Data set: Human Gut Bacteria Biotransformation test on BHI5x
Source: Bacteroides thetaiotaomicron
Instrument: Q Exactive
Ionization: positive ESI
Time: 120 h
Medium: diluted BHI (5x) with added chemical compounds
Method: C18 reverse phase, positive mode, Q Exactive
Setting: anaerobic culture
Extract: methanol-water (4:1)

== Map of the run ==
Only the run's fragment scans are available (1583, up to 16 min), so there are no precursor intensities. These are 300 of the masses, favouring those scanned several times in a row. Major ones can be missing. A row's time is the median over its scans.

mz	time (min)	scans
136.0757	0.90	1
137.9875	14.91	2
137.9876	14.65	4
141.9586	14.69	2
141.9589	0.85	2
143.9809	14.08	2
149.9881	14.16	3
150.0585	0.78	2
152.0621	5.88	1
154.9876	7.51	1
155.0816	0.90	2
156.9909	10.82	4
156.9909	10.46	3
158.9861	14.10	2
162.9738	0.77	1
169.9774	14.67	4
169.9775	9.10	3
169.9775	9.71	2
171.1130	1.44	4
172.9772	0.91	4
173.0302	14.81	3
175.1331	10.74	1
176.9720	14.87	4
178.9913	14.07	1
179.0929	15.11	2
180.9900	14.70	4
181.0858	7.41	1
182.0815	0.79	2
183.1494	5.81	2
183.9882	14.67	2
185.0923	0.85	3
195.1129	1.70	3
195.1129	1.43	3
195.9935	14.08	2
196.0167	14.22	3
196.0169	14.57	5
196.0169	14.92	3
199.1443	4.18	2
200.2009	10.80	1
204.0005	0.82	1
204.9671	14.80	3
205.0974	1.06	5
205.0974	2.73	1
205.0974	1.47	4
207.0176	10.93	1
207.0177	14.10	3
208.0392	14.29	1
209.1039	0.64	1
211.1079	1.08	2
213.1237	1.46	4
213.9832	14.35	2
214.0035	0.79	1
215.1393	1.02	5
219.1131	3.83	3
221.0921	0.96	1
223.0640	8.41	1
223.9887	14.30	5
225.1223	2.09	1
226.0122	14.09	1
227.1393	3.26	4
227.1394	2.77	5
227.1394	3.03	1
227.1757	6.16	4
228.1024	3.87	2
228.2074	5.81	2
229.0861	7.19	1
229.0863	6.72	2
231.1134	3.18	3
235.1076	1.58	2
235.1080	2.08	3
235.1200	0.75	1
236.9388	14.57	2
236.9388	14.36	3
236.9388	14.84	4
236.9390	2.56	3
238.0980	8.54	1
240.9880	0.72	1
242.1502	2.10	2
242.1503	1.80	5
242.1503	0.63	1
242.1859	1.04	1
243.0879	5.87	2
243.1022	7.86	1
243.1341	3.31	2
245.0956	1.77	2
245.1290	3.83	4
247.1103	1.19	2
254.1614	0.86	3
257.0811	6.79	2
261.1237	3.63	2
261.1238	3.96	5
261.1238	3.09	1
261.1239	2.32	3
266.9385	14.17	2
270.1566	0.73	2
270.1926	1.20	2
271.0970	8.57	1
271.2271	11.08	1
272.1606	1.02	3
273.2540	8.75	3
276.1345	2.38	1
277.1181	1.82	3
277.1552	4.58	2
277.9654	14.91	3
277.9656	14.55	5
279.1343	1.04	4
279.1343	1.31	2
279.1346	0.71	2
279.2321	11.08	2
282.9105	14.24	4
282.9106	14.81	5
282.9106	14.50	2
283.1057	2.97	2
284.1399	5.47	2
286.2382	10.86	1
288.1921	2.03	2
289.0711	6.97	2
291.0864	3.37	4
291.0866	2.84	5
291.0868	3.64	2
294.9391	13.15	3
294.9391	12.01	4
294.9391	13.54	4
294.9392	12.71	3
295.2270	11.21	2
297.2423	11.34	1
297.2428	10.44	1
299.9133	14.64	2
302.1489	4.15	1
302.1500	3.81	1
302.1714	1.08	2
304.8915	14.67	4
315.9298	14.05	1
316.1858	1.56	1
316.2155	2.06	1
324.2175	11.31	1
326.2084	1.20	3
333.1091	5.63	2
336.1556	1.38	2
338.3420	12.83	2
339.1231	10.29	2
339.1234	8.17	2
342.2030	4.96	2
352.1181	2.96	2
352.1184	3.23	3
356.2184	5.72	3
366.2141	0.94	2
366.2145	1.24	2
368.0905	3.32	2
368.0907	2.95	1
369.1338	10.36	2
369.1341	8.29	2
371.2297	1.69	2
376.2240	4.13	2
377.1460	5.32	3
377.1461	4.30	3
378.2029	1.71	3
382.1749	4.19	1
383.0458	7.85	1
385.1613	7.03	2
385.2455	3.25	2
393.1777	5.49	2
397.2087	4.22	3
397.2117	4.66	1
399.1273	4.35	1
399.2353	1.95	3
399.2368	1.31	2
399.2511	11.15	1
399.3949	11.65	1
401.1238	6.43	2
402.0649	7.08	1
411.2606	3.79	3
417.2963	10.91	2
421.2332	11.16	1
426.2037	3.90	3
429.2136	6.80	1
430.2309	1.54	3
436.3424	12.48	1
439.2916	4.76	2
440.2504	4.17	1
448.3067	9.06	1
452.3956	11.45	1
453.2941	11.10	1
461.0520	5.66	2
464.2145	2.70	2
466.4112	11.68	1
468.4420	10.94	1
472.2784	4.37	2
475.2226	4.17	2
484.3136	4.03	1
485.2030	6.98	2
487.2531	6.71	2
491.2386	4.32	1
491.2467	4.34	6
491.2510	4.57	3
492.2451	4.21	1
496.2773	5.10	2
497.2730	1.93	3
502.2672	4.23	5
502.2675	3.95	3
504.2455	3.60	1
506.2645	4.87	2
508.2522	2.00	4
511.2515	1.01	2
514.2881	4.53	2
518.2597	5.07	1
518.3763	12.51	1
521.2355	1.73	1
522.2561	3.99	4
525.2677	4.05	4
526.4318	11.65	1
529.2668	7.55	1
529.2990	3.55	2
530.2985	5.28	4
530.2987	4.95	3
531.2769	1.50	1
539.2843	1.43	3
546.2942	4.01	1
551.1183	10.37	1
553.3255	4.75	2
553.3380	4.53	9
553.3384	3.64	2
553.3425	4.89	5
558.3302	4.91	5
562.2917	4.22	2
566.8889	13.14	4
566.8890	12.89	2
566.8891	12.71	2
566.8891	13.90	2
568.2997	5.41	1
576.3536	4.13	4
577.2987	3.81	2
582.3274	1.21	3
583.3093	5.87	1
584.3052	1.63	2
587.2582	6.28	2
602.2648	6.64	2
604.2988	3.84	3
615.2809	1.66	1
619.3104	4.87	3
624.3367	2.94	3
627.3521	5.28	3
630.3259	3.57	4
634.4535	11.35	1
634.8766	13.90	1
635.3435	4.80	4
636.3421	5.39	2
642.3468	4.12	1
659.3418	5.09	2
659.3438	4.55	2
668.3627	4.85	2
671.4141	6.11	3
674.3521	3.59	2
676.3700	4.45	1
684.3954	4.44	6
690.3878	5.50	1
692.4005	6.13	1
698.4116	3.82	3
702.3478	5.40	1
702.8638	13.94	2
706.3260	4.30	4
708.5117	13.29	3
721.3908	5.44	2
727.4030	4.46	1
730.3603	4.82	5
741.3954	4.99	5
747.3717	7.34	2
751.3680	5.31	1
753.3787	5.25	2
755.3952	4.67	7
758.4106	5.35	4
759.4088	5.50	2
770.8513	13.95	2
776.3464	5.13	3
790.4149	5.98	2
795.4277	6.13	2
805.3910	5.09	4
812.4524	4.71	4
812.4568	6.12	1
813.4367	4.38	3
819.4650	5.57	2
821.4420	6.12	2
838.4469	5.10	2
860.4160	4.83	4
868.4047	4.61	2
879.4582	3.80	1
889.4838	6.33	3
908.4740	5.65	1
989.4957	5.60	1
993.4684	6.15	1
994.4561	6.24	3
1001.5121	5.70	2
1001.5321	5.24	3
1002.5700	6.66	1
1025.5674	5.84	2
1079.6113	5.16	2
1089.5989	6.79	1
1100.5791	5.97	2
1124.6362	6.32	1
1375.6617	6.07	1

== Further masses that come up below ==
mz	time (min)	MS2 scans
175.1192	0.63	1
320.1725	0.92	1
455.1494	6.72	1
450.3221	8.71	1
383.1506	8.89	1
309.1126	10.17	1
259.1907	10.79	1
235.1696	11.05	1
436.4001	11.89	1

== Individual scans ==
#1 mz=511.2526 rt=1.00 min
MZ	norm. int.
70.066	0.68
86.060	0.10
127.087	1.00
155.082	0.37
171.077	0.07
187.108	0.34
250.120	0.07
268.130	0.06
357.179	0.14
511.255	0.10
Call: Tentatively CC(NC(=O)C1CCCN1C(=O)CNC(=O)C1CC(O)CN1C(=O)C1CCCN1C(=O)CN)C(=O)O or a related isomer (C22H34N6O8, [M+H]+). Likely class: Polypeptides.
Peaks:
  511.255 precursor
  357.179 C17H27NO7+•
  187.108 C8H15N2O3+
  171.077 C7H11N2O3+
  155.082 C7H11N2O2+
  127.087 C6H11N2O+
  86.060 C4H8NO+
  70.066 C4H8N+

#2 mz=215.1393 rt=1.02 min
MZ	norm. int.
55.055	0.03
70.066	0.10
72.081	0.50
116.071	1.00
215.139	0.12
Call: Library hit: Valylproline; C10H18N2O3; [M+H]+; CC(C)C(N)C(=O)N1CCCC1C(=O)O. Regioisomers cannot be ruled out by MS2.
Peaks:
  215.139 precursor
  116.071 C5H10NO2+ (*N1CCCC1C(=O)O)
  72.081 C4H10N+ valine immonium
  70.066 C4H8N+ pyrrolinium (proline/pyrrolidine immonium)
  55.055 C4H7+

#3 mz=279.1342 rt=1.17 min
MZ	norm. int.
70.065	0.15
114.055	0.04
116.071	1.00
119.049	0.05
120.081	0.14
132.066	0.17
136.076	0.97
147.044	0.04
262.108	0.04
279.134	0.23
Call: Level 2: tyrosyl-proline | C14H18N2O4 | [M+H]+ | NC(Cc1ccc(O)cc1)C(=O)N1CCCC1C(=O)O Isomers are not excluded.
Peaks:
  279.134 precursor
  262.108 C14H16NO4+
  147.044 C9H7O2+
  136.076 C8H10NO+ tyrosine immonium
  119.049 C8H7O+
  116.071 C5H10NO2+ (*N1CCCC1C(=O)O)
  114.055 C5H8NO2+ (*N1CCCC1C(=O)O)
  70.065 C4H8N+ pyrrolinium (proline/pyrrolidine immonium)

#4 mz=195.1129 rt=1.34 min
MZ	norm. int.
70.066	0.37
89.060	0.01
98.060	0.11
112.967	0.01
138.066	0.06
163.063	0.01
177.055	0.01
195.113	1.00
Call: Tentatively O=C1C2CCCN2C(=O)C2CCCN12 or a related isomer (C10H14N2O2, [M+H]+). Likely class: Carboxylic acids and derivatives.
Peaks:
  195.113 precursor
  98.060 C5H8NO+
  70.066 C4H8N+

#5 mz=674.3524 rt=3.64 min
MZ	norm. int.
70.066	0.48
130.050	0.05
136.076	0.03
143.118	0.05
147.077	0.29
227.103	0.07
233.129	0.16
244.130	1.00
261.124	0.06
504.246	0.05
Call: Tentatively CC(N)C(=O)NC(C(=O)N1CCCC1C(=O)NC(Cc1ccc(O)cc1)C(=O)N1CCCC1C(=O)NC(CCC(N)=O)C(=O)O)C(C)C or a related isomer (C32H47N7O9, [M+H]+). Likely class: Carboxylic acids and derivatives.
Ranked candidates for C32H47N7O9 [M+H]+:
  CC(N)C(=O)NC(C(=O)N1CCCC1C(=O)NC(Cc1ccc(O)cc1)C(=O)N1CCCC1C(=O)NC(CCC(N)=O)C(=O)O)C(C)C, p=47%
  other, p=53%
Peaks:
  504.246 C24H34N5O7+
  261.124 C14H17N2O3+
  244.130 C10H18N3O4+
  233.129 C13H17N2O2+
  227.103 C10H15N2O4+
  147.077 C5H11N2O3+
  143.118 C7H15N2O+
  130.050 C5H8NO3+
  70.066 C4H8N+

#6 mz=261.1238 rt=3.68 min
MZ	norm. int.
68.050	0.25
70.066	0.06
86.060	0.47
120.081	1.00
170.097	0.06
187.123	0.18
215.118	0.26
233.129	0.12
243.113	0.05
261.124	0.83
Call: Likely cyclo(-L-Phe-D-6-Hyp), O=C1C(Cc2ccccc2)N=C(O)C2(O)CCCN12 or a close isomer (C14H16N2O3, [M+H]+). Likely class: Carboxylic acids and derivatives.
Peaks:
  261.124 precursor
  243.113 C14H15N2O2+
  233.129 C13H17N2O2+
  215.118 C13H15N2O+
  187.123 C12H15N2+
  170.097 C12H12N+
  120.081 C8H10N+
  86.060 C4H8NO+
  70.066 C4H8N+
  68.050 C4H6N+

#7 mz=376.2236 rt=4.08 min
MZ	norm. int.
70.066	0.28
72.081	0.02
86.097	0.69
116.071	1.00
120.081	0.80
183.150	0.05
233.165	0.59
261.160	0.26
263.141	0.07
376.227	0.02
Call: Tentatively Leu-Phe-Pro, CC(C)CC(N)C(=O)NC(Cc1ccccc1)C(=O)N1CCCC1C(=O)O or a related isomer (C20H29N3O4, [M+H]+). Likely class: Carboxylic acids and derivatives.
Ranked candidates for C20H29N3O4 [M+H]+:
  Leu-Phe-Pro, CC(C)CC(N)C(=O)NC(Cc1ccccc1)C(=O)N1CCCC1C(=O)O, p=25%
  Ile-Phe-Pro, CCC(C)C(N)C(=O)NC(Cc1ccccc1)C(=O)N1CCCC1C(=O)O, p=9%
  Phe-Leu-Pro, CC(C)CC(NC(=O)C(N)Cc1ccccc1)C(=O)N1CCCC1C(=O)O, p=4%
  Phe-Ile-Pro, CCC(C)C(NC(=O)C(N)Cc1ccccc1)C(=O)N1CCCC1C(=O)O, p=4%
  other, p=58%
Peaks:
  376.227 precursor
  261.160 C15H21N2O2+
  233.165 C14H21N2O+
  183.150 C10H19N2O+
  120.081 C8H10N+
  116.071 C5H10NO2+
  86.097 C5H12N+
  70.066 C4H8N+

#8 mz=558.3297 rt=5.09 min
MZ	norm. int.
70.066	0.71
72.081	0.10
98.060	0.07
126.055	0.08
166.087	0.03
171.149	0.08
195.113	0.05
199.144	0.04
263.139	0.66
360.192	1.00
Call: Likely CC(C)C(N)C(=O)NC(C(=O)N1CCCC1C(=O)N1CCCC1C(=O)NC(Cc1ccccc1)C(=O)O)C(C)C or a close isomer (C29H43N5O6, [M+H]+).
Peaks:
  360.192 C19H26N3O4+
  263.139 C14H19N2O3+
  199.144 C10H19N2O2+
  195.113 C10H15N2O2+
  171.149 C9H19N2O+
  126.055 C6H8NO2+
  98.060 C5H8NO+
  72.081 C4H10N+
  70.066 C4H8N+

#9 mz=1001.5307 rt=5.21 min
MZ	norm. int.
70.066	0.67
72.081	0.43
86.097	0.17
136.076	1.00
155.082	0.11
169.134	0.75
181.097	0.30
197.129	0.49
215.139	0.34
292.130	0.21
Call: Likely CC(C)CC(NC(=O)C(NC(=O)C1CCCN1C(=O)C(CCC(=O)O)NC(=O)C(CCC(N)=O)NC(=O)C(N)Cc1ccc(O)cc1)C(C)C)C(=O)NCC(=O)N1CCCC1C(=O)NC(C(=O)O)C(C)C or a close isomer (C47H72N10O14, [M+H]+). Likely class: Carboxylic acids and derivatives.
Peaks:
  292.130 C14H18N3O4+
  215.139 C10H19N2O3+
  197.129 C10H17N2O2+
  181.097 C9H13N2O2+
  169.134 C9H17N2O+
  155.082 C7H11N2O2+
  136.076 C8H10NO+
  86.097 C5H12N+
  72.081 C4H10N+
  70.066 C4H8N+

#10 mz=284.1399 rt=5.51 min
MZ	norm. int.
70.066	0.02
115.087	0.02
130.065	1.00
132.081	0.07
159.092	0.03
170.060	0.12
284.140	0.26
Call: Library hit: cyclo(L-Trp-L-Pro); C16H17N3O2; [M+H]+; O=C1NC(Cc2c[nH]c3ccccc23)C(=O)N2CCCC12. Class: Carboxylic acids and derivatives.
Peaks:
  284.140 precursor
  170.060 C11H8NO+
  159.092 C10H11N2+ tryptophan immonium
  132.081 C9H10N+ (*Cc1c[nH]c2ccccc12)
  130.065 C9H8N+ indolylmethyl (quinolinium)
  115.087 C5H11N2O+
  70.066 C4H8N+ pyrrolinium (proline/pyrrolidine immonium)

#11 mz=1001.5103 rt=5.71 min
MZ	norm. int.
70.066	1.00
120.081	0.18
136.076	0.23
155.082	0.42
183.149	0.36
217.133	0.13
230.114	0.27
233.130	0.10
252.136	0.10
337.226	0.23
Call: Tentatively CCC(C)C(NC(=O)C1CCCN1C(=O)CNC(=O)C1CCCN1C(=O)C(Cc1ccccc1)NC(=O)C1CCCN1C(=O)C(N)Cc1ccc(O)cc1)C(=O)N1CCCC1C(=O)NC(CC(N)=O)C(=O)O or a related isomer (C50H68N10O12, [M+H]+).
Ranked candidates for C50H68N10O12 [M+H]+:
  CCC(C)C(NC(=O)C1CCCN1C(=O)CNC(=O)C1CCCN1C(=O)C(Cc1ccccc1)NC(=O)C1CCCN1C(=O)C(N)Cc1ccc(O)cc1)C(=O)N1CCCC1C(=O)NC(CC(N)=O)C(=O)O, p=41%
  other, p=59%
Peaks:
  337.226 C20H27N5+•
  230.114 C9H16N3O4+
  217.133 C13H17N2O+
  183.149 C10H19N2O+
  155.082 C7H11N2O2+
  136.076 C8H10NO+
  120.081 C8H10N+
  70.066 C4H8N+

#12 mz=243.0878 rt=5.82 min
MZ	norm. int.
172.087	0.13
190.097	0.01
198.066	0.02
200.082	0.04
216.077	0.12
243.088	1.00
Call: Putatively lumichrome (C12H10N4O2, [M+H]+): Cc1cc2nc3nc(O)nc(O)c3nc2cc1C Regioisomers cannot be ruled out by MS2.
Peaks:
  243.088 precursor
  216.077 C11H10N3O2+
  200.082 C11H10N3O+
  198.066 C11H8N3O+
  172.087 C10H10N3+

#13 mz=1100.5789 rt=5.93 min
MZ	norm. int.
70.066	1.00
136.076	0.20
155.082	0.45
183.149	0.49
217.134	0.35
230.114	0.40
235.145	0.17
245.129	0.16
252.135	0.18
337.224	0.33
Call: Tentatively CCC(C)C(NC(=O)C1CCCN1C(=O)CNC(=O)C1CCCN1C(=O)C(Cc1ccccc1)NC(=O)C1CCCN1C(=O)C(Cc1ccc(O)cc1)NC(=O)C(N)C(C)C)C(=O)N1CCCC1C(=O)NC(CC(N)=O)C(=O)O or a related isomer (C55H77N11O13, [M+H]+). Likely class: Carboxylic acids and derivatives.
Peaks:
  337.224 C17H29N4O3+
  252.135 C12H18N3O3+
  245.129 C14H17N2O2+
  235.145 C13H19N2O2+
  230.114 C9H16N3O4+
  217.134 C13H17N2O+
  183.149 C10H19N2O+
  155.082 C7H11N2O2+
  136.076 C8H10NO+
  70.066 C4H8N+

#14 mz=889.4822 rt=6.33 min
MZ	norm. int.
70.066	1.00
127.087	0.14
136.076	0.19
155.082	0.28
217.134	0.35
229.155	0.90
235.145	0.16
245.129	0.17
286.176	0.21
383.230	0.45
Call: Tentatively CCC(C)C(NC(=O)C1CCCN1C(=O)CNC(=O)C1CCCN1C(=O)C(Cc1ccccc1)NC(=O)C1CCCN1C(=O)C(Cc1ccc(O)cc1)NC(=O)C(N)C(C)C)C(=O)O or a related isomer (C46H64N8O10, [M+H]+). Likely class: Carboxylic acids and derivatives.
Ranked candidates for C46H64N8O10 [M+H]+:
  CCC(C)C(NC(=O)C1CCCN1C(=O)CNC(=O)C1CCCN1C(=O)C(Cc1ccccc1)NC(=O)C1CCCN1C(=O)C(Cc1ccc(O)cc1)NC(=O)C(N)C(C)C)C(=O)O, p=23%
  CCC(C)C(NC(=O)C1CCCN1C(=O)CNC(=O)C1CCCN1C(=O)C(Cc1ccccc1)NC(=O)C1CCCN1C(=O)C(NC(=O)C(N)Cc1ccc(O)cc1)C(C)C)C(=O)O (in silico), p=3%
  other, p=74%
Peaks:
  286.176 C13H24N3O4+
  245.129 C14H17N2O2+
  235.145 C13H19N2O2+
  229.155 C11H21N2O3+
  217.134 C13H17N2O+
  155.082 C7H11N2O2+
  136.076 C8H10NO+
  127.087 C6H11N2O+
  70.066 C4H8N+

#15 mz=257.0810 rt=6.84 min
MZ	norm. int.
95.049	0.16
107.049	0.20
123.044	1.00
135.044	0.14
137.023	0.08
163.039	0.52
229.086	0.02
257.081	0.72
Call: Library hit: Dihydrodaidzein; C15H12O4; [M+H]+; O=C1c2ccc(O)cc2OCC1c1ccc(O)cc1. Regioisomers cannot be ruled out by MS2.
Peaks:
  257.081 precursor
  229.086 C14H13O3+
  163.039 C9H7O3+ (*C1COc2cc(O)ccc2C1=O)
  137.023 C7H5O3+
  135.044 C8H7O2+
  123.044 C7H7O2+
  107.049 C7H7O+
  95.049 C6H7O+ (*c1ccc(O)cc1)

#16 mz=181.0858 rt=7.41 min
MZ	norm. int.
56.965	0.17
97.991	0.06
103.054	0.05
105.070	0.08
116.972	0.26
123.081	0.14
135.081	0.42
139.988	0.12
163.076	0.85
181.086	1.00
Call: [M+H]+ of C10H12O3; best candidate, uncertain: 1-acetyl-2,4-dimethoxybenzene, COc1ccc(C(C)=O)c(OC)c1. Likely class: Organooxygen compounds.
Ranked candidates for C10H12O3 [M+H]+:
  1-acetyl-2,4-dimethoxybenzene, COc1ccc(C(C)=O)c(OC)c1, p=63%
  2',6'-Dimethoxyacetophenone, COc1cccc(OC)c1C(C)=O, p=9%
  COc1cc(C)c(C(C)=O)c(O)c1, p=7%
  1-(2-hydroxy-6-methoxy-4-methylphenyl)ethan-1-one, COc1cc(C)cc(O)c1C(C)=O, p=3%
  other, p=18%
Peaks:
  181.086 precursor
  163.076 C10H11O2+
  135.081 C9H11O+
  123.081 C8H11O+
  105.070 C8H9+
  103.054 C8H7+

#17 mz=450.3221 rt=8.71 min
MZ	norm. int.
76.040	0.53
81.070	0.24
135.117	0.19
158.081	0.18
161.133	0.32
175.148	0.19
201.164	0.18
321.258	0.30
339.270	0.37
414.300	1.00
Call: Level 2: Glycoursodeoxycholic acid | C26H43NO5 | [M+H]+ | CC(CCC(=O)NCC(=O)O)C1CCC2C3C(O)CC4CC(O)CCC4(C)C3CCC12C The isomer glycodeoxycholic acid (CC(CCC(=O)NCC(=O)O)C1CCC2C3CCC4CC(O)CCC4(C)C3CC(O)C12C) fits about as well. Compound class: Lipids and lipid-like molecules / Steroids and steroid derivatives.
Peaks:
  414.300 C26H40NO3+
  339.270 C24H35O+
  321.258 C24H33+
  201.164 C15H21+
  175.148 C13H19+
  161.133 C12H17+
  158.081 C7H12NO3+
  135.117 C10H15+
  81.070 C6H9+
  76.040 C2H6NO2+

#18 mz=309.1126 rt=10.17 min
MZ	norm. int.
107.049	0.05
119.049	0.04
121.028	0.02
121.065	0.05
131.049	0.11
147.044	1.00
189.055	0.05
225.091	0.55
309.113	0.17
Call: Bisdemethoxycurcumin, C19H16O4, [M+H]+, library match (level 2). SMILES c1(O)ccc(C=CC(=O)CC(=O)C=Cc2ccc(O)cc2)cc1 Alternative with the same formula: 5-hydroxy-1,7-bis(4-hydroxyphenyl)hepta-1,4,6-trien-3-one (O=C(C=Cc1ccc(O)cc1)C=C(O)C=Cc1ccc(O)cc1).
Peaks:
  309.113 precursor
  225.091 C15H13O2+
  189.055 C11H9O3+
  147.044 C9H7O2+
  131.049 C9H7O+
  121.065 C8H9O+
  121.028 C7H5O2+
  119.049 C8H7O+
  107.049 C7H7O+

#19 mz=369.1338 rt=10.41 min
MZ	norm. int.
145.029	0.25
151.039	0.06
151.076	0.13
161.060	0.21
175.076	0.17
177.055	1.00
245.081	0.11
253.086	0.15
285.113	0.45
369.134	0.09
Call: [M+H]+ of curcumin (C21H20O6); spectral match. COc1cc(C=CC(=O)CC(=O)C=Cc2ccc(O)c(OC)c2)ccc1O Could also be COc1ccc(C=CC(=O)CC(=O)C=Cc2cccc(O)c2OC)cc1O.
Peaks:
  369.134 precursor
  285.113 C17H17O4+
  253.086 C16H13O3+
  245.081 C14H13O4+
  177.055 C10H9O3+
  175.076 C11H11O2+
  161.060 C10H9O2+
  151.076 C9H11O2+
  151.039 C8H7O3+
  145.029 C9H5O2+

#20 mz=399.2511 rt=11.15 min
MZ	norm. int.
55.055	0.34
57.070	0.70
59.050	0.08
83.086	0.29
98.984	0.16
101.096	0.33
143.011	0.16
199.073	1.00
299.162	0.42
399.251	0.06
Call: Best structure, with high confidence: Tri(butoxyethyl)phosphate, CCCCOCCOP(=O)(OCCOCCCC)OCCOCCCC (C18H39O7P, [M+H]+). Likely class: Organic phosphoric acids and derivatives.
Ranked candidates for C18H39O7P [M+H]+:
  Tri(butoxyethyl)phosphate, CCCCOCCOP(=O)(OCCOCCCC)OCCOCCCC, p=97%
  other, p=3%
Peaks:
  399.251 precursor
  299.162 C12H28O6P+ (*OP(=O)(OCCOCCCC)OCCOCCCC)
  199.073 C6H16O5P+
  143.011 C2H8O5P+
  101.096 C6H13O+ (*CCOCCCC)
  98.984 H4O4P+
  83.086 C6H11+
  59.050 C3H7O+
  57.070 C4H9+ (*CCCC)
  55.055 C4H7+

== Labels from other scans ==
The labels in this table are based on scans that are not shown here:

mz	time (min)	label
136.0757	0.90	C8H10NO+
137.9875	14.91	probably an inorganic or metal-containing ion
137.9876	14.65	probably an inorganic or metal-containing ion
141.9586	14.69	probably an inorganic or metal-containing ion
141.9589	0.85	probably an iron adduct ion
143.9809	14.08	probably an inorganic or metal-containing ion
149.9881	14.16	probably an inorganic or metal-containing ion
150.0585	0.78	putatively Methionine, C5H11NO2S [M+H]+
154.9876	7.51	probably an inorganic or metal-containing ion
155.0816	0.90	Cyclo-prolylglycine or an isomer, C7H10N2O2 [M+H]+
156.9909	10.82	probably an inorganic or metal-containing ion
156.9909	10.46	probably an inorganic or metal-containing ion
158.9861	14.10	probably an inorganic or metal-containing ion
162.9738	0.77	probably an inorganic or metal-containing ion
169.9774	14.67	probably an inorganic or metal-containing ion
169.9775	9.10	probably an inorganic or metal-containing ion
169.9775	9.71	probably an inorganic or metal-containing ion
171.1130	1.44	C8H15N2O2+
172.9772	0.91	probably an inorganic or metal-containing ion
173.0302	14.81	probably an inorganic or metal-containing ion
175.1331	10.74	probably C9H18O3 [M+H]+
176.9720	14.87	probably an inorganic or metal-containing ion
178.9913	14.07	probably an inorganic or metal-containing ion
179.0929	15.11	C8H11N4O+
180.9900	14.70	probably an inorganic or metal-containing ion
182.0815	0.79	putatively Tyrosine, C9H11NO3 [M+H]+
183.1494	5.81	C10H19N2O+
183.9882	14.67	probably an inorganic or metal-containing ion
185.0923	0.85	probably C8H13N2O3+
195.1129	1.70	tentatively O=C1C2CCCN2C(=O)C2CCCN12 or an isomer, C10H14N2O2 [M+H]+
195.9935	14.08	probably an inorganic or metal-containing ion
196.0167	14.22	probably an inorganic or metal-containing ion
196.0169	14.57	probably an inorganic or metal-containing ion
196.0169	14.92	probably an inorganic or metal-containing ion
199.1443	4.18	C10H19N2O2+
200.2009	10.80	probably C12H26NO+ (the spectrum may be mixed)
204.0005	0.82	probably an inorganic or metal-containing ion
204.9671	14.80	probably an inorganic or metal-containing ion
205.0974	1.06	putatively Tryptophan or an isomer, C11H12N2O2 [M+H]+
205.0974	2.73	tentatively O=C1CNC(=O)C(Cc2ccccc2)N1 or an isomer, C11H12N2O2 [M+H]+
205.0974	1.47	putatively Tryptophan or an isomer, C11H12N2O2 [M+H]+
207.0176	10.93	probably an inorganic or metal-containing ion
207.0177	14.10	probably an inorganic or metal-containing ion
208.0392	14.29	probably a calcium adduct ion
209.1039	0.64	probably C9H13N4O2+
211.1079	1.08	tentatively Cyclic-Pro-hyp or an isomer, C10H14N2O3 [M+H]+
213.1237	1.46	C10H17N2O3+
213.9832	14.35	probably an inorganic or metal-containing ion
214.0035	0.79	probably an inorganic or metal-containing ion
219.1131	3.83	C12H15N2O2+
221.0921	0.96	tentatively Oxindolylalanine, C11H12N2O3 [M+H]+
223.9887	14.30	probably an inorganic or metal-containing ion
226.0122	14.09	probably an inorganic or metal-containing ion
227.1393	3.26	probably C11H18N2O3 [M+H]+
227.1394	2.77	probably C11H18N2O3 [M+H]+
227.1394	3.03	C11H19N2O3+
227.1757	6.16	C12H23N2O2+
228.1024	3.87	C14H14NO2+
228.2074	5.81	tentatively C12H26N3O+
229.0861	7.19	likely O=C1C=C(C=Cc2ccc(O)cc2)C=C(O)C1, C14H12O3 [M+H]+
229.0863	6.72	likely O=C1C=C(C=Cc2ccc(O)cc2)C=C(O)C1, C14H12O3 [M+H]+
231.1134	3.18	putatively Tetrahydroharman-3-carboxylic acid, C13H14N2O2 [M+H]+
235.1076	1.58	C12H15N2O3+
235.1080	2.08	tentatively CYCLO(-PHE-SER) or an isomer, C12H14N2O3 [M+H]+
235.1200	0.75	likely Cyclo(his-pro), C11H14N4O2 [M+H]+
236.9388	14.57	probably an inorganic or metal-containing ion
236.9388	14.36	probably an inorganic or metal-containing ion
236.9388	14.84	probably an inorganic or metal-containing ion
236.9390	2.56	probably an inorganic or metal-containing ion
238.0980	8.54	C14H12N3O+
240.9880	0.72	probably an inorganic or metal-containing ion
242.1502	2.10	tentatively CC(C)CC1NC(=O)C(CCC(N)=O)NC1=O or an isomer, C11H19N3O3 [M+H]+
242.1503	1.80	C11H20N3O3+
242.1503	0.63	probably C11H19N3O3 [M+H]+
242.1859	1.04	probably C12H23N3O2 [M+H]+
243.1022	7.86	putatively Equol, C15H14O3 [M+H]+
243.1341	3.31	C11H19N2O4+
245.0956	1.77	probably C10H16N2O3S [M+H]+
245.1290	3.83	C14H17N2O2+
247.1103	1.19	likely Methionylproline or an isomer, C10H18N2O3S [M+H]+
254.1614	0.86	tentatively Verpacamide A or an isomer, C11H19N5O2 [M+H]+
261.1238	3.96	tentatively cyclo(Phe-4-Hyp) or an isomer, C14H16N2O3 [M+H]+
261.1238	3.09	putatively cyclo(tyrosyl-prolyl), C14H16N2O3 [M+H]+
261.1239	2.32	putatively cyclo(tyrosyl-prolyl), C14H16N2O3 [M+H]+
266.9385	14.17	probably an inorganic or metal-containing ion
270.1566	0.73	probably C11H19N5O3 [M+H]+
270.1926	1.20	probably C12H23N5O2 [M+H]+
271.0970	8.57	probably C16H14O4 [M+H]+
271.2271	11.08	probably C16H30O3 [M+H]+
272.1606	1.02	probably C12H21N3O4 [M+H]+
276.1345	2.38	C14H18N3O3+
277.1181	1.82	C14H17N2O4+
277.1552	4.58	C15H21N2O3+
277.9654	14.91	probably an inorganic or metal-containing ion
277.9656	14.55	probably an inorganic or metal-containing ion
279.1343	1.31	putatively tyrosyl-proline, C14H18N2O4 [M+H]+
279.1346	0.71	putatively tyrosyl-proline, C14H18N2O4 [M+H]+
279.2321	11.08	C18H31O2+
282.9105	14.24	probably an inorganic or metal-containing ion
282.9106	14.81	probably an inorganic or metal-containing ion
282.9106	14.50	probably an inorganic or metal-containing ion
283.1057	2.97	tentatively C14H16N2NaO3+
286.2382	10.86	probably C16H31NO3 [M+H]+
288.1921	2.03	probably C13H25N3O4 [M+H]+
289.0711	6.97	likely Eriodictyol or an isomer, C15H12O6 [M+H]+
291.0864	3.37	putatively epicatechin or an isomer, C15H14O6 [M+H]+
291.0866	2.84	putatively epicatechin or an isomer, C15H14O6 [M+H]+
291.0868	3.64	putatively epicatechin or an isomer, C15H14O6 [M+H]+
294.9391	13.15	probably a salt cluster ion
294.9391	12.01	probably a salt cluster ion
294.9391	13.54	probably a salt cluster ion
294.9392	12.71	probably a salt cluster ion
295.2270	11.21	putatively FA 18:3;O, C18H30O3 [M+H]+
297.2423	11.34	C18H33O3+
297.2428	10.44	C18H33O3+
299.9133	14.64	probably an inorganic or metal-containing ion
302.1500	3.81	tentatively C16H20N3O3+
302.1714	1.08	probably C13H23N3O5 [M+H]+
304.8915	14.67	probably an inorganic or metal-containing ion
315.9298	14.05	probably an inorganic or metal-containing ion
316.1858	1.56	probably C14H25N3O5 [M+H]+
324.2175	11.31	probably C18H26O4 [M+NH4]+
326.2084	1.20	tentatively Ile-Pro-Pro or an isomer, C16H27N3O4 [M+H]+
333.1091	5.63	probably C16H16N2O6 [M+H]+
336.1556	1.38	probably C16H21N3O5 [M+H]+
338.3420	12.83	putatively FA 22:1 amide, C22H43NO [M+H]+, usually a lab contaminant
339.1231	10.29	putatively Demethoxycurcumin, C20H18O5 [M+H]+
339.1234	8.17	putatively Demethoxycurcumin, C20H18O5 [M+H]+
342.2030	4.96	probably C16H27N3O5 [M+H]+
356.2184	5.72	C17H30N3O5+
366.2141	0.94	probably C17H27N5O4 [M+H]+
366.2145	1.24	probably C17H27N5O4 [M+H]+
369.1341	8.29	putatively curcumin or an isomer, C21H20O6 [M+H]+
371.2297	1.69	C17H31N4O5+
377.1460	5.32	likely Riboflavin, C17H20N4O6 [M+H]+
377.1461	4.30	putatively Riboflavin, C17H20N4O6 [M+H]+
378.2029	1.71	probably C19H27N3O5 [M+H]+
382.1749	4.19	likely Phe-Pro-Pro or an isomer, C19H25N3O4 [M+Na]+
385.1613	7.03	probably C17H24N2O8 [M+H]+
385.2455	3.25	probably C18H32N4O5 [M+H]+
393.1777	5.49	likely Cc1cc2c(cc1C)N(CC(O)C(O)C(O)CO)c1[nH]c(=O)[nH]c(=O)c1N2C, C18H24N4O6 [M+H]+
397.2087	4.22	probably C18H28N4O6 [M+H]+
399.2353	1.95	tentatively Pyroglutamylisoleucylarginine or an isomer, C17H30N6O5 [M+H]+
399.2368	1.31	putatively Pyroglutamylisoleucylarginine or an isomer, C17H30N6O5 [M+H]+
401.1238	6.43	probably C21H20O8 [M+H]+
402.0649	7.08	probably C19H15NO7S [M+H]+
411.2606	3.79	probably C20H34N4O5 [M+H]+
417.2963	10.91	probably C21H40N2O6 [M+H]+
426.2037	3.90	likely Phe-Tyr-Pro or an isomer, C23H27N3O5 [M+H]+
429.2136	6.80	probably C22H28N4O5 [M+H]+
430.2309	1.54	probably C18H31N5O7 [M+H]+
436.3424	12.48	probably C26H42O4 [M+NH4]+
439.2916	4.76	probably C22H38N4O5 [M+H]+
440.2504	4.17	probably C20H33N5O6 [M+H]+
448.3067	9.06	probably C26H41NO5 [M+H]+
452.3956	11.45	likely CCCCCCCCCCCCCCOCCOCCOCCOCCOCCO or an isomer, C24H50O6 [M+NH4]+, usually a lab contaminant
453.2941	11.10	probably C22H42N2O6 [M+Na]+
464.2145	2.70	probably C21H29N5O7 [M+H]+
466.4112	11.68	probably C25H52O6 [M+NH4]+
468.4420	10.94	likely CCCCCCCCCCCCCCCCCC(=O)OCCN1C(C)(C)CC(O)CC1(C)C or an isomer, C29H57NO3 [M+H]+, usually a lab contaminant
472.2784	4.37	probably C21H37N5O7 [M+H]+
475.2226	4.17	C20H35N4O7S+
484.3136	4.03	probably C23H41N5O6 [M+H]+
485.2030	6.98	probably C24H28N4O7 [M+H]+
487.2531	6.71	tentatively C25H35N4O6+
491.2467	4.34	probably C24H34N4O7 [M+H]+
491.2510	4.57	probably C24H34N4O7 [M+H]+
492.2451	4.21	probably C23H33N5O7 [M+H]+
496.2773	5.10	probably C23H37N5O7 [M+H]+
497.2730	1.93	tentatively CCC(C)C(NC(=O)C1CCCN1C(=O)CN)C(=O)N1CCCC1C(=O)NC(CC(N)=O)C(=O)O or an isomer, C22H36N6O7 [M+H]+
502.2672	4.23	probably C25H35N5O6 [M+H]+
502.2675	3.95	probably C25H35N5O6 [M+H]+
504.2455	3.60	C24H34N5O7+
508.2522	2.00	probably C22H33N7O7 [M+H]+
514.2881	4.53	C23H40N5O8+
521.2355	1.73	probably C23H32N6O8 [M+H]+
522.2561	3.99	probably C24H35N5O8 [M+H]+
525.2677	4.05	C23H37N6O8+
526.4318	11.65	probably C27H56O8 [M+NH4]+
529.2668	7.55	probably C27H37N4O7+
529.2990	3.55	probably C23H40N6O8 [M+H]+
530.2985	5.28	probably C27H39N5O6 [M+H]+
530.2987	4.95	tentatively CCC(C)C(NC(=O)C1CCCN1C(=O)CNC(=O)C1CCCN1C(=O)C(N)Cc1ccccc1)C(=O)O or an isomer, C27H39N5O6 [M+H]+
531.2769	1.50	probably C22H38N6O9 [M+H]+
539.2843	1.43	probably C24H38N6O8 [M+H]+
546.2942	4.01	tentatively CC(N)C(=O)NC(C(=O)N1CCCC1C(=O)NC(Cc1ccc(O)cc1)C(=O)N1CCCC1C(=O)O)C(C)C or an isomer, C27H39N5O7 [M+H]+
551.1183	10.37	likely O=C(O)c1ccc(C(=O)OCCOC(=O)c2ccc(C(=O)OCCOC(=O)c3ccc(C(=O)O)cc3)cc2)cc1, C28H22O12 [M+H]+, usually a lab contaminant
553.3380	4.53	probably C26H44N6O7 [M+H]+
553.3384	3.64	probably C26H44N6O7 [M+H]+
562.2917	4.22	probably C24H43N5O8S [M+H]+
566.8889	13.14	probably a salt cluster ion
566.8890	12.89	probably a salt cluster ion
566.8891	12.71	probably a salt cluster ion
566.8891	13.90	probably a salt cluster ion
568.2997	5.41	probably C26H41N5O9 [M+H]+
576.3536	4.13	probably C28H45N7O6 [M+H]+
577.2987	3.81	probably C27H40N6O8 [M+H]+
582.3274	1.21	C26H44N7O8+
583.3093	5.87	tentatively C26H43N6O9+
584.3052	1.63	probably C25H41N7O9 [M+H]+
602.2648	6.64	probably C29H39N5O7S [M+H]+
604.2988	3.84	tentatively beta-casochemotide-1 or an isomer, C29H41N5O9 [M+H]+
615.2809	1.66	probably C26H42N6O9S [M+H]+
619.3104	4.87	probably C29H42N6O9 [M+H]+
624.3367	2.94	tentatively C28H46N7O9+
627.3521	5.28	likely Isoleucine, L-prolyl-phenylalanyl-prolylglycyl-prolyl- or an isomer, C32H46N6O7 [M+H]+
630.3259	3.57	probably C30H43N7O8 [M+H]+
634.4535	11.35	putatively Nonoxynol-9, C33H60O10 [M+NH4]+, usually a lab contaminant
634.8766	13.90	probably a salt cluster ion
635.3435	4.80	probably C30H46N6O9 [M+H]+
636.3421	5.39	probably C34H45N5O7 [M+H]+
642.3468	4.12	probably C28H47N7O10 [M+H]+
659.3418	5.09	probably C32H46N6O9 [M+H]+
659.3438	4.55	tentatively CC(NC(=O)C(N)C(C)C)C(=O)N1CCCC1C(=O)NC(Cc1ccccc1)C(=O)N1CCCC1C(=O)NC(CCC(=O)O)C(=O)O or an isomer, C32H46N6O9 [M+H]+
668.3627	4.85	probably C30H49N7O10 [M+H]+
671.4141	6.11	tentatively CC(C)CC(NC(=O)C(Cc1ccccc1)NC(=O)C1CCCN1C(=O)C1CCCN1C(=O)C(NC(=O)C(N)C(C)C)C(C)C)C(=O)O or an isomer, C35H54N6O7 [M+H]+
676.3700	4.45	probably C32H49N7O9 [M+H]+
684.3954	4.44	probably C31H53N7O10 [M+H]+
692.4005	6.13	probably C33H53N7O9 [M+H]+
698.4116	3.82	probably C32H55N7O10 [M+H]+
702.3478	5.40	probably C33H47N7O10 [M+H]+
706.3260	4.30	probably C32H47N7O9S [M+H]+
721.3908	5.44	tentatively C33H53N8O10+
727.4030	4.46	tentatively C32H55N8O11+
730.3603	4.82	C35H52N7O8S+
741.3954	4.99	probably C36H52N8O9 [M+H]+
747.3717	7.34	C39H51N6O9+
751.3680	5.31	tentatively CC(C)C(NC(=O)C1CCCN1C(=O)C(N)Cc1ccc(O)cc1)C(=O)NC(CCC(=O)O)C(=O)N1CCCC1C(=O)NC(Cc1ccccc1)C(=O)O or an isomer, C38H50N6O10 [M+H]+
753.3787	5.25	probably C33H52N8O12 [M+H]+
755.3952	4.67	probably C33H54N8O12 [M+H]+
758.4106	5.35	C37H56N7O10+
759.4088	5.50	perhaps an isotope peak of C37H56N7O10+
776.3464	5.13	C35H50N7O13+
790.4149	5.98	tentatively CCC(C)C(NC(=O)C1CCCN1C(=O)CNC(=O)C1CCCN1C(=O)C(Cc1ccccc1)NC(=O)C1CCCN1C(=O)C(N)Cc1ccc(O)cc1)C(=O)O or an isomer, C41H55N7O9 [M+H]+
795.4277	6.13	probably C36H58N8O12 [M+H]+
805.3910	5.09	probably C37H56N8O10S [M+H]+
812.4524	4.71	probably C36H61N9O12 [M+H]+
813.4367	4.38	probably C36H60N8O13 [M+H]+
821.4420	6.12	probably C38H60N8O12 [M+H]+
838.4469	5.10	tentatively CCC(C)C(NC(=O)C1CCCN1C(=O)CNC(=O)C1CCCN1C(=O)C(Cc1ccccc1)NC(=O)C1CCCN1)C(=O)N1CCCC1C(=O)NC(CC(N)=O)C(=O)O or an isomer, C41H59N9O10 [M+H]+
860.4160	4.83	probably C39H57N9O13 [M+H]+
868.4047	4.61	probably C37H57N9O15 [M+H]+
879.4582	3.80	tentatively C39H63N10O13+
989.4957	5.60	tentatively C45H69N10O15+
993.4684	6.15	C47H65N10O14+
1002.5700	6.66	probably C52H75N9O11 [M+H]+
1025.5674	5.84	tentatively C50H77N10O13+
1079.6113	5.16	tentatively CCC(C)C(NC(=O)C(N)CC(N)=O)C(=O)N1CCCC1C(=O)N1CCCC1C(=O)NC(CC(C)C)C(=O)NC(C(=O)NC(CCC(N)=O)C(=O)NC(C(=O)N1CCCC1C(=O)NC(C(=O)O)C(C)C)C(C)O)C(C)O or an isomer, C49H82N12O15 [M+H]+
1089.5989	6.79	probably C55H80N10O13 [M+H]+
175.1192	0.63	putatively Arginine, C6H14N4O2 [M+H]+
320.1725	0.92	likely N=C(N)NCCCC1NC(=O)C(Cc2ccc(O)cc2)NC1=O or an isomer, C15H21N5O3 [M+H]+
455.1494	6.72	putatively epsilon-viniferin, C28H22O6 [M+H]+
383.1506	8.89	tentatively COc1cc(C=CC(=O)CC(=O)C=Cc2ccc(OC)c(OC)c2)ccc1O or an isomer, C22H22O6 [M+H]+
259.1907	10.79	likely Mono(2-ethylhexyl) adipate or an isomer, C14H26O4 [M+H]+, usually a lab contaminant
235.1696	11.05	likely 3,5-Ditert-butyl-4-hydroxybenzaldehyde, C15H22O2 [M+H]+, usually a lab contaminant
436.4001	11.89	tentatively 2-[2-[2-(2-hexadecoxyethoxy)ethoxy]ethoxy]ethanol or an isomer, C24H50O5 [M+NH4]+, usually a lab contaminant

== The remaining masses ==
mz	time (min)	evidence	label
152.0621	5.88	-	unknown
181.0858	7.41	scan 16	tentatively 1-acetyl-2,4-dimethoxybenzene, C10H12O3 [M+H]+
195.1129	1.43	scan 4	tentatively O=C1C2CCCN2C(=O)C2CCCN12 or an isomer, C10H14N2O2 [M+H]+
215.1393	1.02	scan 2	putatively Valylproline, C10H18N2O3 [M+H]+
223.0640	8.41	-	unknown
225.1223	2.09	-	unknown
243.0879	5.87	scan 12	putatively lumichrome, C12H10N4O2 [M+H]+
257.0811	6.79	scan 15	putatively Dihydrodaidzein, C15H12O4 [M+H]+
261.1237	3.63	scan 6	likely cyclo(-L-Phe-D-6-Hyp) or an isomer, C14H16N2O3 [M+H]+
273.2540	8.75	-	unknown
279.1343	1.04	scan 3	putatively tyrosyl-proline, C14H18N2O4 [M+H]+
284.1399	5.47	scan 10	putatively cyclo(L-Trp-L-Pro), C16H17N3O2 [M+H]+
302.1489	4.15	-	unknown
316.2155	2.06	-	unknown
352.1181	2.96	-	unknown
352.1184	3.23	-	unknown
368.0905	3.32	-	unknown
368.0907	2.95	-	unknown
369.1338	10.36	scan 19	putatively curcumin or an isomer, C21H20O6 [M+H]+
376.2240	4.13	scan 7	tentatively Leu-Phe-Pro or an isomer, C20H29N3O4 [M+H]+
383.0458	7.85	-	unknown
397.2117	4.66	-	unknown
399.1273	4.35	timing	probably [M+Na]+ of the molecule that gives 377.1461 (putatively Riboflavin)
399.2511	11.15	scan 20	Tri(butoxyethyl)phosphate, C18H39O7P [M+H]+, usually a lab contaminant
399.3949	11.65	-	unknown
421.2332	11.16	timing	probably [M+Na]+ of the molecule that gives 399.2511 (Tri(butoxyethyl)phosphate), usually a lab contaminant
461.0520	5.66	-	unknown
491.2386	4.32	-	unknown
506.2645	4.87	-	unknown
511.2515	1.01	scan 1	tentatively CC(NC(=O)C1CCCN1C(=O)CNC(=O)C1CC(O)CN1C(=O)C1CCCN1C(=O)CN)C(=O)O or an isomer, C22H34N6O8 [M+H]+
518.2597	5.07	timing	probably [M+Na]+ of the molecule that gives 496.2773 (C23H37N5O7)
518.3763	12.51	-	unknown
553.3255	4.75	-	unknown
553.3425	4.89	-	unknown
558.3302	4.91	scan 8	likely CC(C)C(N)C(=O)NC(C(=O)N1CCCC1C(=O)N1CCCC1C(=O)NC(Cc1ccccc1)C(=O)O)C(C)C or an isomer, C29H43N5O6 [M+H]+
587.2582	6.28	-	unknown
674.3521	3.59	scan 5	tentatively CC(N)C(=O)NC(C(=O)N1CCCC1C(=O)NC(Cc1ccc(O)cc1)C(=O)N1CCCC1C(=O)NC(CCC(N)=O)C(=O)O)C(C)C or an isomer, C32H47N7O9 [M+H]+
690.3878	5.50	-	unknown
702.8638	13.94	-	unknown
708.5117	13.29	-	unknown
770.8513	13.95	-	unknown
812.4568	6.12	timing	probably [M+NH4]+ of the molecule that gives 795.4277 (C36H58N8O12)
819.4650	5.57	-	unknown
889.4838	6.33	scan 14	tentatively CCC(C)C(NC(=O)C1CCCN1C(=O)CNC(=O)C1CCCN1C(=O)C(Cc1ccccc1)NC(=O)C1CCCN1C(=O)C(Cc1ccc(O)cc1)NC(=O)C(N)C(C)C)C(=O)O or an isomer, C46H64N8O10 [M+H]+
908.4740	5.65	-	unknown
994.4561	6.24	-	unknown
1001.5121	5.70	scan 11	tentatively CCC(C)C(NC(=O)C1CCCN1C(=O)CNC(=O)C1CCCN1C(=O)C(Cc1ccccc1)NC(=O)C1CCCN1C(=O)C(N)Cc1ccc(O)cc1)C(=O)N1CCCC1C(=O)NC(CC(N)=O)C(=O)O or an isomer, C50H68N10O12 [M+H]+
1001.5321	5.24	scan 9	likely CC(C)CC(NC(=O)C(NC(=O)C1CCCN1C(=O)C(CCC(=O)O)NC(=O)C(CCC(N)=O)NC(=O)C(N)Cc1ccc(O)cc1)C(C)C)C(=O)NCC(=O)N1CCCC1C(=O)NC(C(=O)O)C(C)C or an isomer, C47H72N10O14 [M+H]+
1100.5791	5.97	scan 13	tentatively CCC(C)C(NC(=O)C1CCCN1C(=O)CNC(=O)C1CCCN1C(=O)C(Cc1ccccc1)NC(=O)C1CCCN1C(=O)C(Cc1ccc(O)cc1)NC(=O)C(N)C(C)C)C(=O)N1CCCC1C(=O)NC(CC(N)=O)C(=O)O or an isomer, C55H77N11O13 [M+H]+
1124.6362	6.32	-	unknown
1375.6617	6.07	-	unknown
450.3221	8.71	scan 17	putatively Glycoursodeoxycholic acid or an isomer, C26H43NO5 [M+H]+
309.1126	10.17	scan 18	putatively Bisdemethoxycurcumin or an isomer, C19H16O4 [M+H]+

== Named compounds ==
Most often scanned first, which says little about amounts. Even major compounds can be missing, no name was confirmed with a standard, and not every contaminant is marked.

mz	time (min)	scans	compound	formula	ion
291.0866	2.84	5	putatively epicatechin or an isomer	C15H14O6	[M+H]+
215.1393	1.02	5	putatively Valylproline	C10H18N2O3	[M+H]+
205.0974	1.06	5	putatively Tryptophan or an isomer	C11H12N2O2	[M+H]+
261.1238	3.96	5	tentatively cyclo(Phe-4-Hyp) or an isomer	C14H16N2O3	[M+H]+
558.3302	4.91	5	likely CC(C)C(N)C(=O)NC(C(=O)N1CCCC1C(=O)N1CCCC1C(=O)NC(Cc1ccccc1)C(=O)O)C(C)C or an isomer	C29H43N5O6	[M+H]+
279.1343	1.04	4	putatively tyrosyl-proline	C14H18N2O4	[M+H]+
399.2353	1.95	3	tentatively Pyroglutamylisoleucylarginine or an isomer	C17H30N6O5	[M+H]+
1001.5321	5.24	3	likely CC(C)CC(NC(=O)C(NC(=O)C1CCCN1C(=O)C(CCC(=O)O)NC(=O)C(CCC(N)=O)NC(=O)C(N)Cc1ccc(O)cc1)C(C)C)C(=O)NCC(=O)N1CCCC1C(=O)NC(C(=O)O)C(C)C or an isomer	C47H72N10O14	[M+H]+
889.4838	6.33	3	tentatively CCC(C)C(NC(=O)C1CCCN1C(=O)CNC(=O)C1CCCN1C(=O)C(Cc1ccccc1)NC(=O)C1CCCN1C(=O)C(Cc1ccc(O)cc1)NC(=O)C(N)C(C)C)C(=O)O or an isomer	C46H64N8O10	[M+H]+
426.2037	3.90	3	likely Phe-Tyr-Pro or an isomer	C23H27N3O5	[M+H]+
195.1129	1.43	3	tentatively O=C1C2CCCN2C(=O)C2CCCN12 or an isomer	C10H14N2O2	[M+H]+
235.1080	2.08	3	tentatively CYCLO(-PHE-SER) or an isomer	C12H14N2O3	[M+H]+
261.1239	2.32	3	putatively cyclo(tyrosyl-prolyl)	C14H16N2O3	[M+H]+
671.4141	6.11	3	tentatively CC(C)CC(NC(=O)C(Cc1ccccc1)NC(=O)C1CCCN1C(=O)C1CCCN1C(=O)C(NC(=O)C(N)C(C)C)C(C)C)C(=O)O or an isomer	C35H54N6O7	[M+H]+
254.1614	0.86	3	tentatively Verpacamide A or an isomer	C11H19N5O2	[M+H]+
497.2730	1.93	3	tentatively CCC(C)C(NC(=O)C1CCCN1C(=O)CN)C(=O)N1CCCC1C(=O)NC(CC(N)=O)C(=O)O or an isomer	C22H36N6O7	[M+H]+
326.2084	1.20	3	tentatively Ile-Pro-Pro or an isomer	C16H27N3O4	[M+H]+
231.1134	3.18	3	putatively Tetrahydroharman-3-carboxylic acid	C13H14N2O2	[M+H]+
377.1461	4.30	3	putatively Riboflavin	C17H20N4O6	[M+H]+
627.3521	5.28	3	likely Isoleucine, L-prolyl-phenylalanyl-prolylglycyl-prolyl- or an isomer	C32H46N6O7	[M+H]+
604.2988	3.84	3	tentatively beta-casochemotide-1 or an isomer	C29H41N5O9	[M+H]+
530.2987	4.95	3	tentatively CCC(C)C(NC(=O)C1CCCN1C(=O)CNC(=O)C1CCCN1C(=O)C(N)Cc1ccccc1)C(=O)O or an isomer	C27H39N5O6	[M+H]+
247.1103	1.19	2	likely Methionylproline or an isomer	C10H18N2O3S	[M+H]+
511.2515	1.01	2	tentatively CC(NC(=O)C1CCCN1C(=O)CNC(=O)C1CC(O)CN1C(=O)C1CCCN1C(=O)CN)C(=O)O or an isomer	C22H34N6O8	[M+H]+
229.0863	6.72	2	likely O=C1C=C(C=Cc2ccc(O)cc2)C=C(O)C1	C14H12O3	[M+H]+
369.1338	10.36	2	putatively curcumin or an isomer	C21H20O6	[M+H]+
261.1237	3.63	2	likely cyclo(-L-Phe-D-6-Hyp) or an isomer	C14H16N2O3	[M+H]+
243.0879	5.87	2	putatively lumichrome	C12H10N4O2	[M+H]+
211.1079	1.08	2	tentatively Cyclic-Pro-hyp or an isomer	C10H14N2O3	[M+H]+
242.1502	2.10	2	tentatively CC(C)CC1NC(=O)C(CCC(N)=O)NC1=O or an isomer	C11H19N3O3	[M+H]+
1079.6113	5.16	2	tentatively CCC(C)C(NC(=O)C(N)CC(N)=O)C(=O)N1CCCC1C(=O)N1CCCC1C(=O)NC(CC(C)C)C(=O)NC(C(=O)NC(CCC(N)=O)C(=O)NC(C(=O)N1CCCC1C(=O)NC(C(=O)O)C(C)C)C(C)O)C(C)O or an isomer	C49H82N12O15	[M+H]+
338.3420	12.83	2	putatively FA 22:1 amide, usually a lab contaminant	C22H43NO	[M+H]+
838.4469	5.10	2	tentatively CCC(C)C(NC(=O)C1CCCN1C(=O)CNC(=O)C1CCCN1C(=O)C(Cc1ccccc1)NC(=O)C1CCCN1)C(=O)N1CCCC1C(=O)NC(CC(N)=O)C(=O)O or an isomer	C41H59N9O10	[M+H]+
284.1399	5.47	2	putatively cyclo(L-Trp-L-Pro)	C16H17N3O2	[M+H]+
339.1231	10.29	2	putatively Demethoxycurcumin	C20H18O5	[M+H]+
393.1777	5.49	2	likely Cc1cc2c(cc1C)N(CC(O)C(O)C(O)CO)c1[nH]c(=O)[nH]c(=O)c1N2C	C18H24N4O6	[M+H]+
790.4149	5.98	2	tentatively CCC(C)C(NC(=O)C1CCCN1C(=O)CNC(=O)C1CCCN1C(=O)C(Cc1ccccc1)NC(=O)C1CCCN1C(=O)C(N)Cc1ccc(O)cc1)C(=O)O or an isomer	C41H55N7O9	[M+H]+
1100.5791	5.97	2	tentatively CCC(C)C(NC(=O)C1CCCN1C(=O)CNC(=O)C1CCCN1C(=O)C(Cc1ccccc1)NC(=O)C1CCCN1C(=O)C(Cc1ccc(O)cc1)NC(=O)C(N)C(C)C)C(=O)N1CCCC1C(=O)NC(CC(N)=O)C(=O)O or an isomer	C55H77N11O13	[M+H]+
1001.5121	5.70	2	tentatively CCC(C)C(NC(=O)C1CCCN1C(=O)CNC(=O)C1CCCN1C(=O)C(Cc1ccccc1)NC(=O)C1CCCN1C(=O)C(N)Cc1ccc(O)cc1)C(=O)N1CCCC1C(=O)NC(CC(N)=O)C(=O)O or an isomer	C50H68N10O12	[M+H]+
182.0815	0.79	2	putatively Tyrosine	C9H11NO3	[M+H]+
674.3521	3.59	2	tentatively CC(N)C(=O)NC(C(=O)N1CCCC1C(=O)NC(Cc1ccc(O)cc1)C(=O)N1CCCC1C(=O)NC(CCC(N)=O)C(=O)O)C(C)C or an isomer	C32H47N7O9	[M+H]+
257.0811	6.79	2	putatively Dihydrodaidzein	C15H12O4	[M+H]+
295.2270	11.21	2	putatively FA 18:3;O	C18H30O3	[M+H]+
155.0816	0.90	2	Cyclo-prolylglycine or an isomer	C7H10N2O2	[M+H]+
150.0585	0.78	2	putatively Methionine	C5H11NO2S	[M+H]+
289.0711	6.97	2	likely Eriodictyol or an isomer	C15H12O6	[M+H]+
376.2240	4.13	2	tentatively Leu-Phe-Pro or an isomer	C20H29N3O4	[M+H]+
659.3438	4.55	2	tentatively CC(NC(=O)C(N)C(C)C)C(=O)N1CCCC1C(=O)NC(Cc1ccccc1)C(=O)N1CCCC1C(=O)NC(CCC(=O)O)C(=O)O or an isomer	C32H46N6O9	[M+H]+
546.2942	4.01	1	tentatively CC(N)C(=O)NC(C(=O)N1CCCC1C(=O)NC(Cc1ccc(O)cc1)C(=O)N1CCCC1C(=O)O)C(C)C or an isomer	C27H39N5O7	[M+H]+
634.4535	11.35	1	putatively Nonoxynol-9, usually a lab contaminant	C33H60O10	[M+NH4]+
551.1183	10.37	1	likely O=C(O)c1ccc(C(=O)OCCOC(=O)c2ccc(C(=O)OCCOC(=O)c3ccc(C(=O)O)cc3)cc2)cc1, usually a lab contaminant	C28H22O12	[M+H]+
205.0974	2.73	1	tentatively O=C1CNC(=O)C(Cc2ccccc2)N1 or an isomer	C11H12N2O2	[M+H]+
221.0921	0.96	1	tentatively Oxindolylalanine	C11H12N2O3	[M+H]+
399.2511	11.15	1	Tri(butoxyethyl)phosphate, usually a lab contaminant	C18H39O7P	[M+H]+
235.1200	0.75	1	likely Cyclo(his-pro)	C11H14N4O2	[M+H]+
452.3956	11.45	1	likely CCCCCCCCCCCCCCOCCOCCOCCOCCOCCO or an isomer, usually a lab contaminant	C24H50O6	[M+NH4]+
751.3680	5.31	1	tentatively CC(C)C(NC(=O)C1CCCN1C(=O)C(N)Cc1ccc(O)cc1)C(=O)NC(CCC(=O)O)C(=O)N1CCCC1C(=O)NC(Cc1ccccc1)C(=O)O or an isomer	C38H50N6O10	[M+H]+
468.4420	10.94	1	likely CCCCCCCCCCCCCCCCCC(=O)OCCN1C(C)(C)CC(O)CC1(C)C or an isomer, usually a lab contaminant	C29H57NO3	[M+H]+
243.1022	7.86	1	putatively Equol	C15H14O3	[M+H]+
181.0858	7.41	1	tentatively 1-acetyl-2,4-dimethoxybenzene	C10H12O3	[M+H]+
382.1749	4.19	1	likely Phe-Pro-Pro or an isomer	C19H25N3O4	[M+Na]+
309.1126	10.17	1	putatively Bisdemethoxycurcumin or an isomer	C19H16O4	[M+H]+
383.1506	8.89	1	tentatively COc1cc(C=CC(=O)CC(=O)C=Cc2ccc(OC)c(OC)c2)ccc1O or an isomer	C22H22O6	[M+H]+
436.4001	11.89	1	tentatively 2-[2-[2-(2-hexadecoxyethoxy)ethoxy]ethoxy]ethanol or an isomer, usually a lab contaminant	C24H50O5	[M+NH4]+
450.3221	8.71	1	putatively Glycoursodeoxycholic acid or an isomer	C26H43NO5	[M+H]+
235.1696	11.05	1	likely 3,5-Ditert-butyl-4-hydroxybenzaldehyde, usually a lab contaminant	C15H22O2	[M+H]+
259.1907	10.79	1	likely Mono(2-ethylhexyl) adipate or an isomer, usually a lab contaminant	C14H26O4	[M+H]+
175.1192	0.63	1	putatively Arginine	C6H14N4O2	[M+H]+
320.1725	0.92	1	likely N=C(N)NCCCC1NC(=O)C(Cc2ccc(O)cc2)NC1=O or an isomer	C15H21N5O3	[M+H]+
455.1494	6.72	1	putatively epsilon-viniferin	C28H22O6	[M+H]+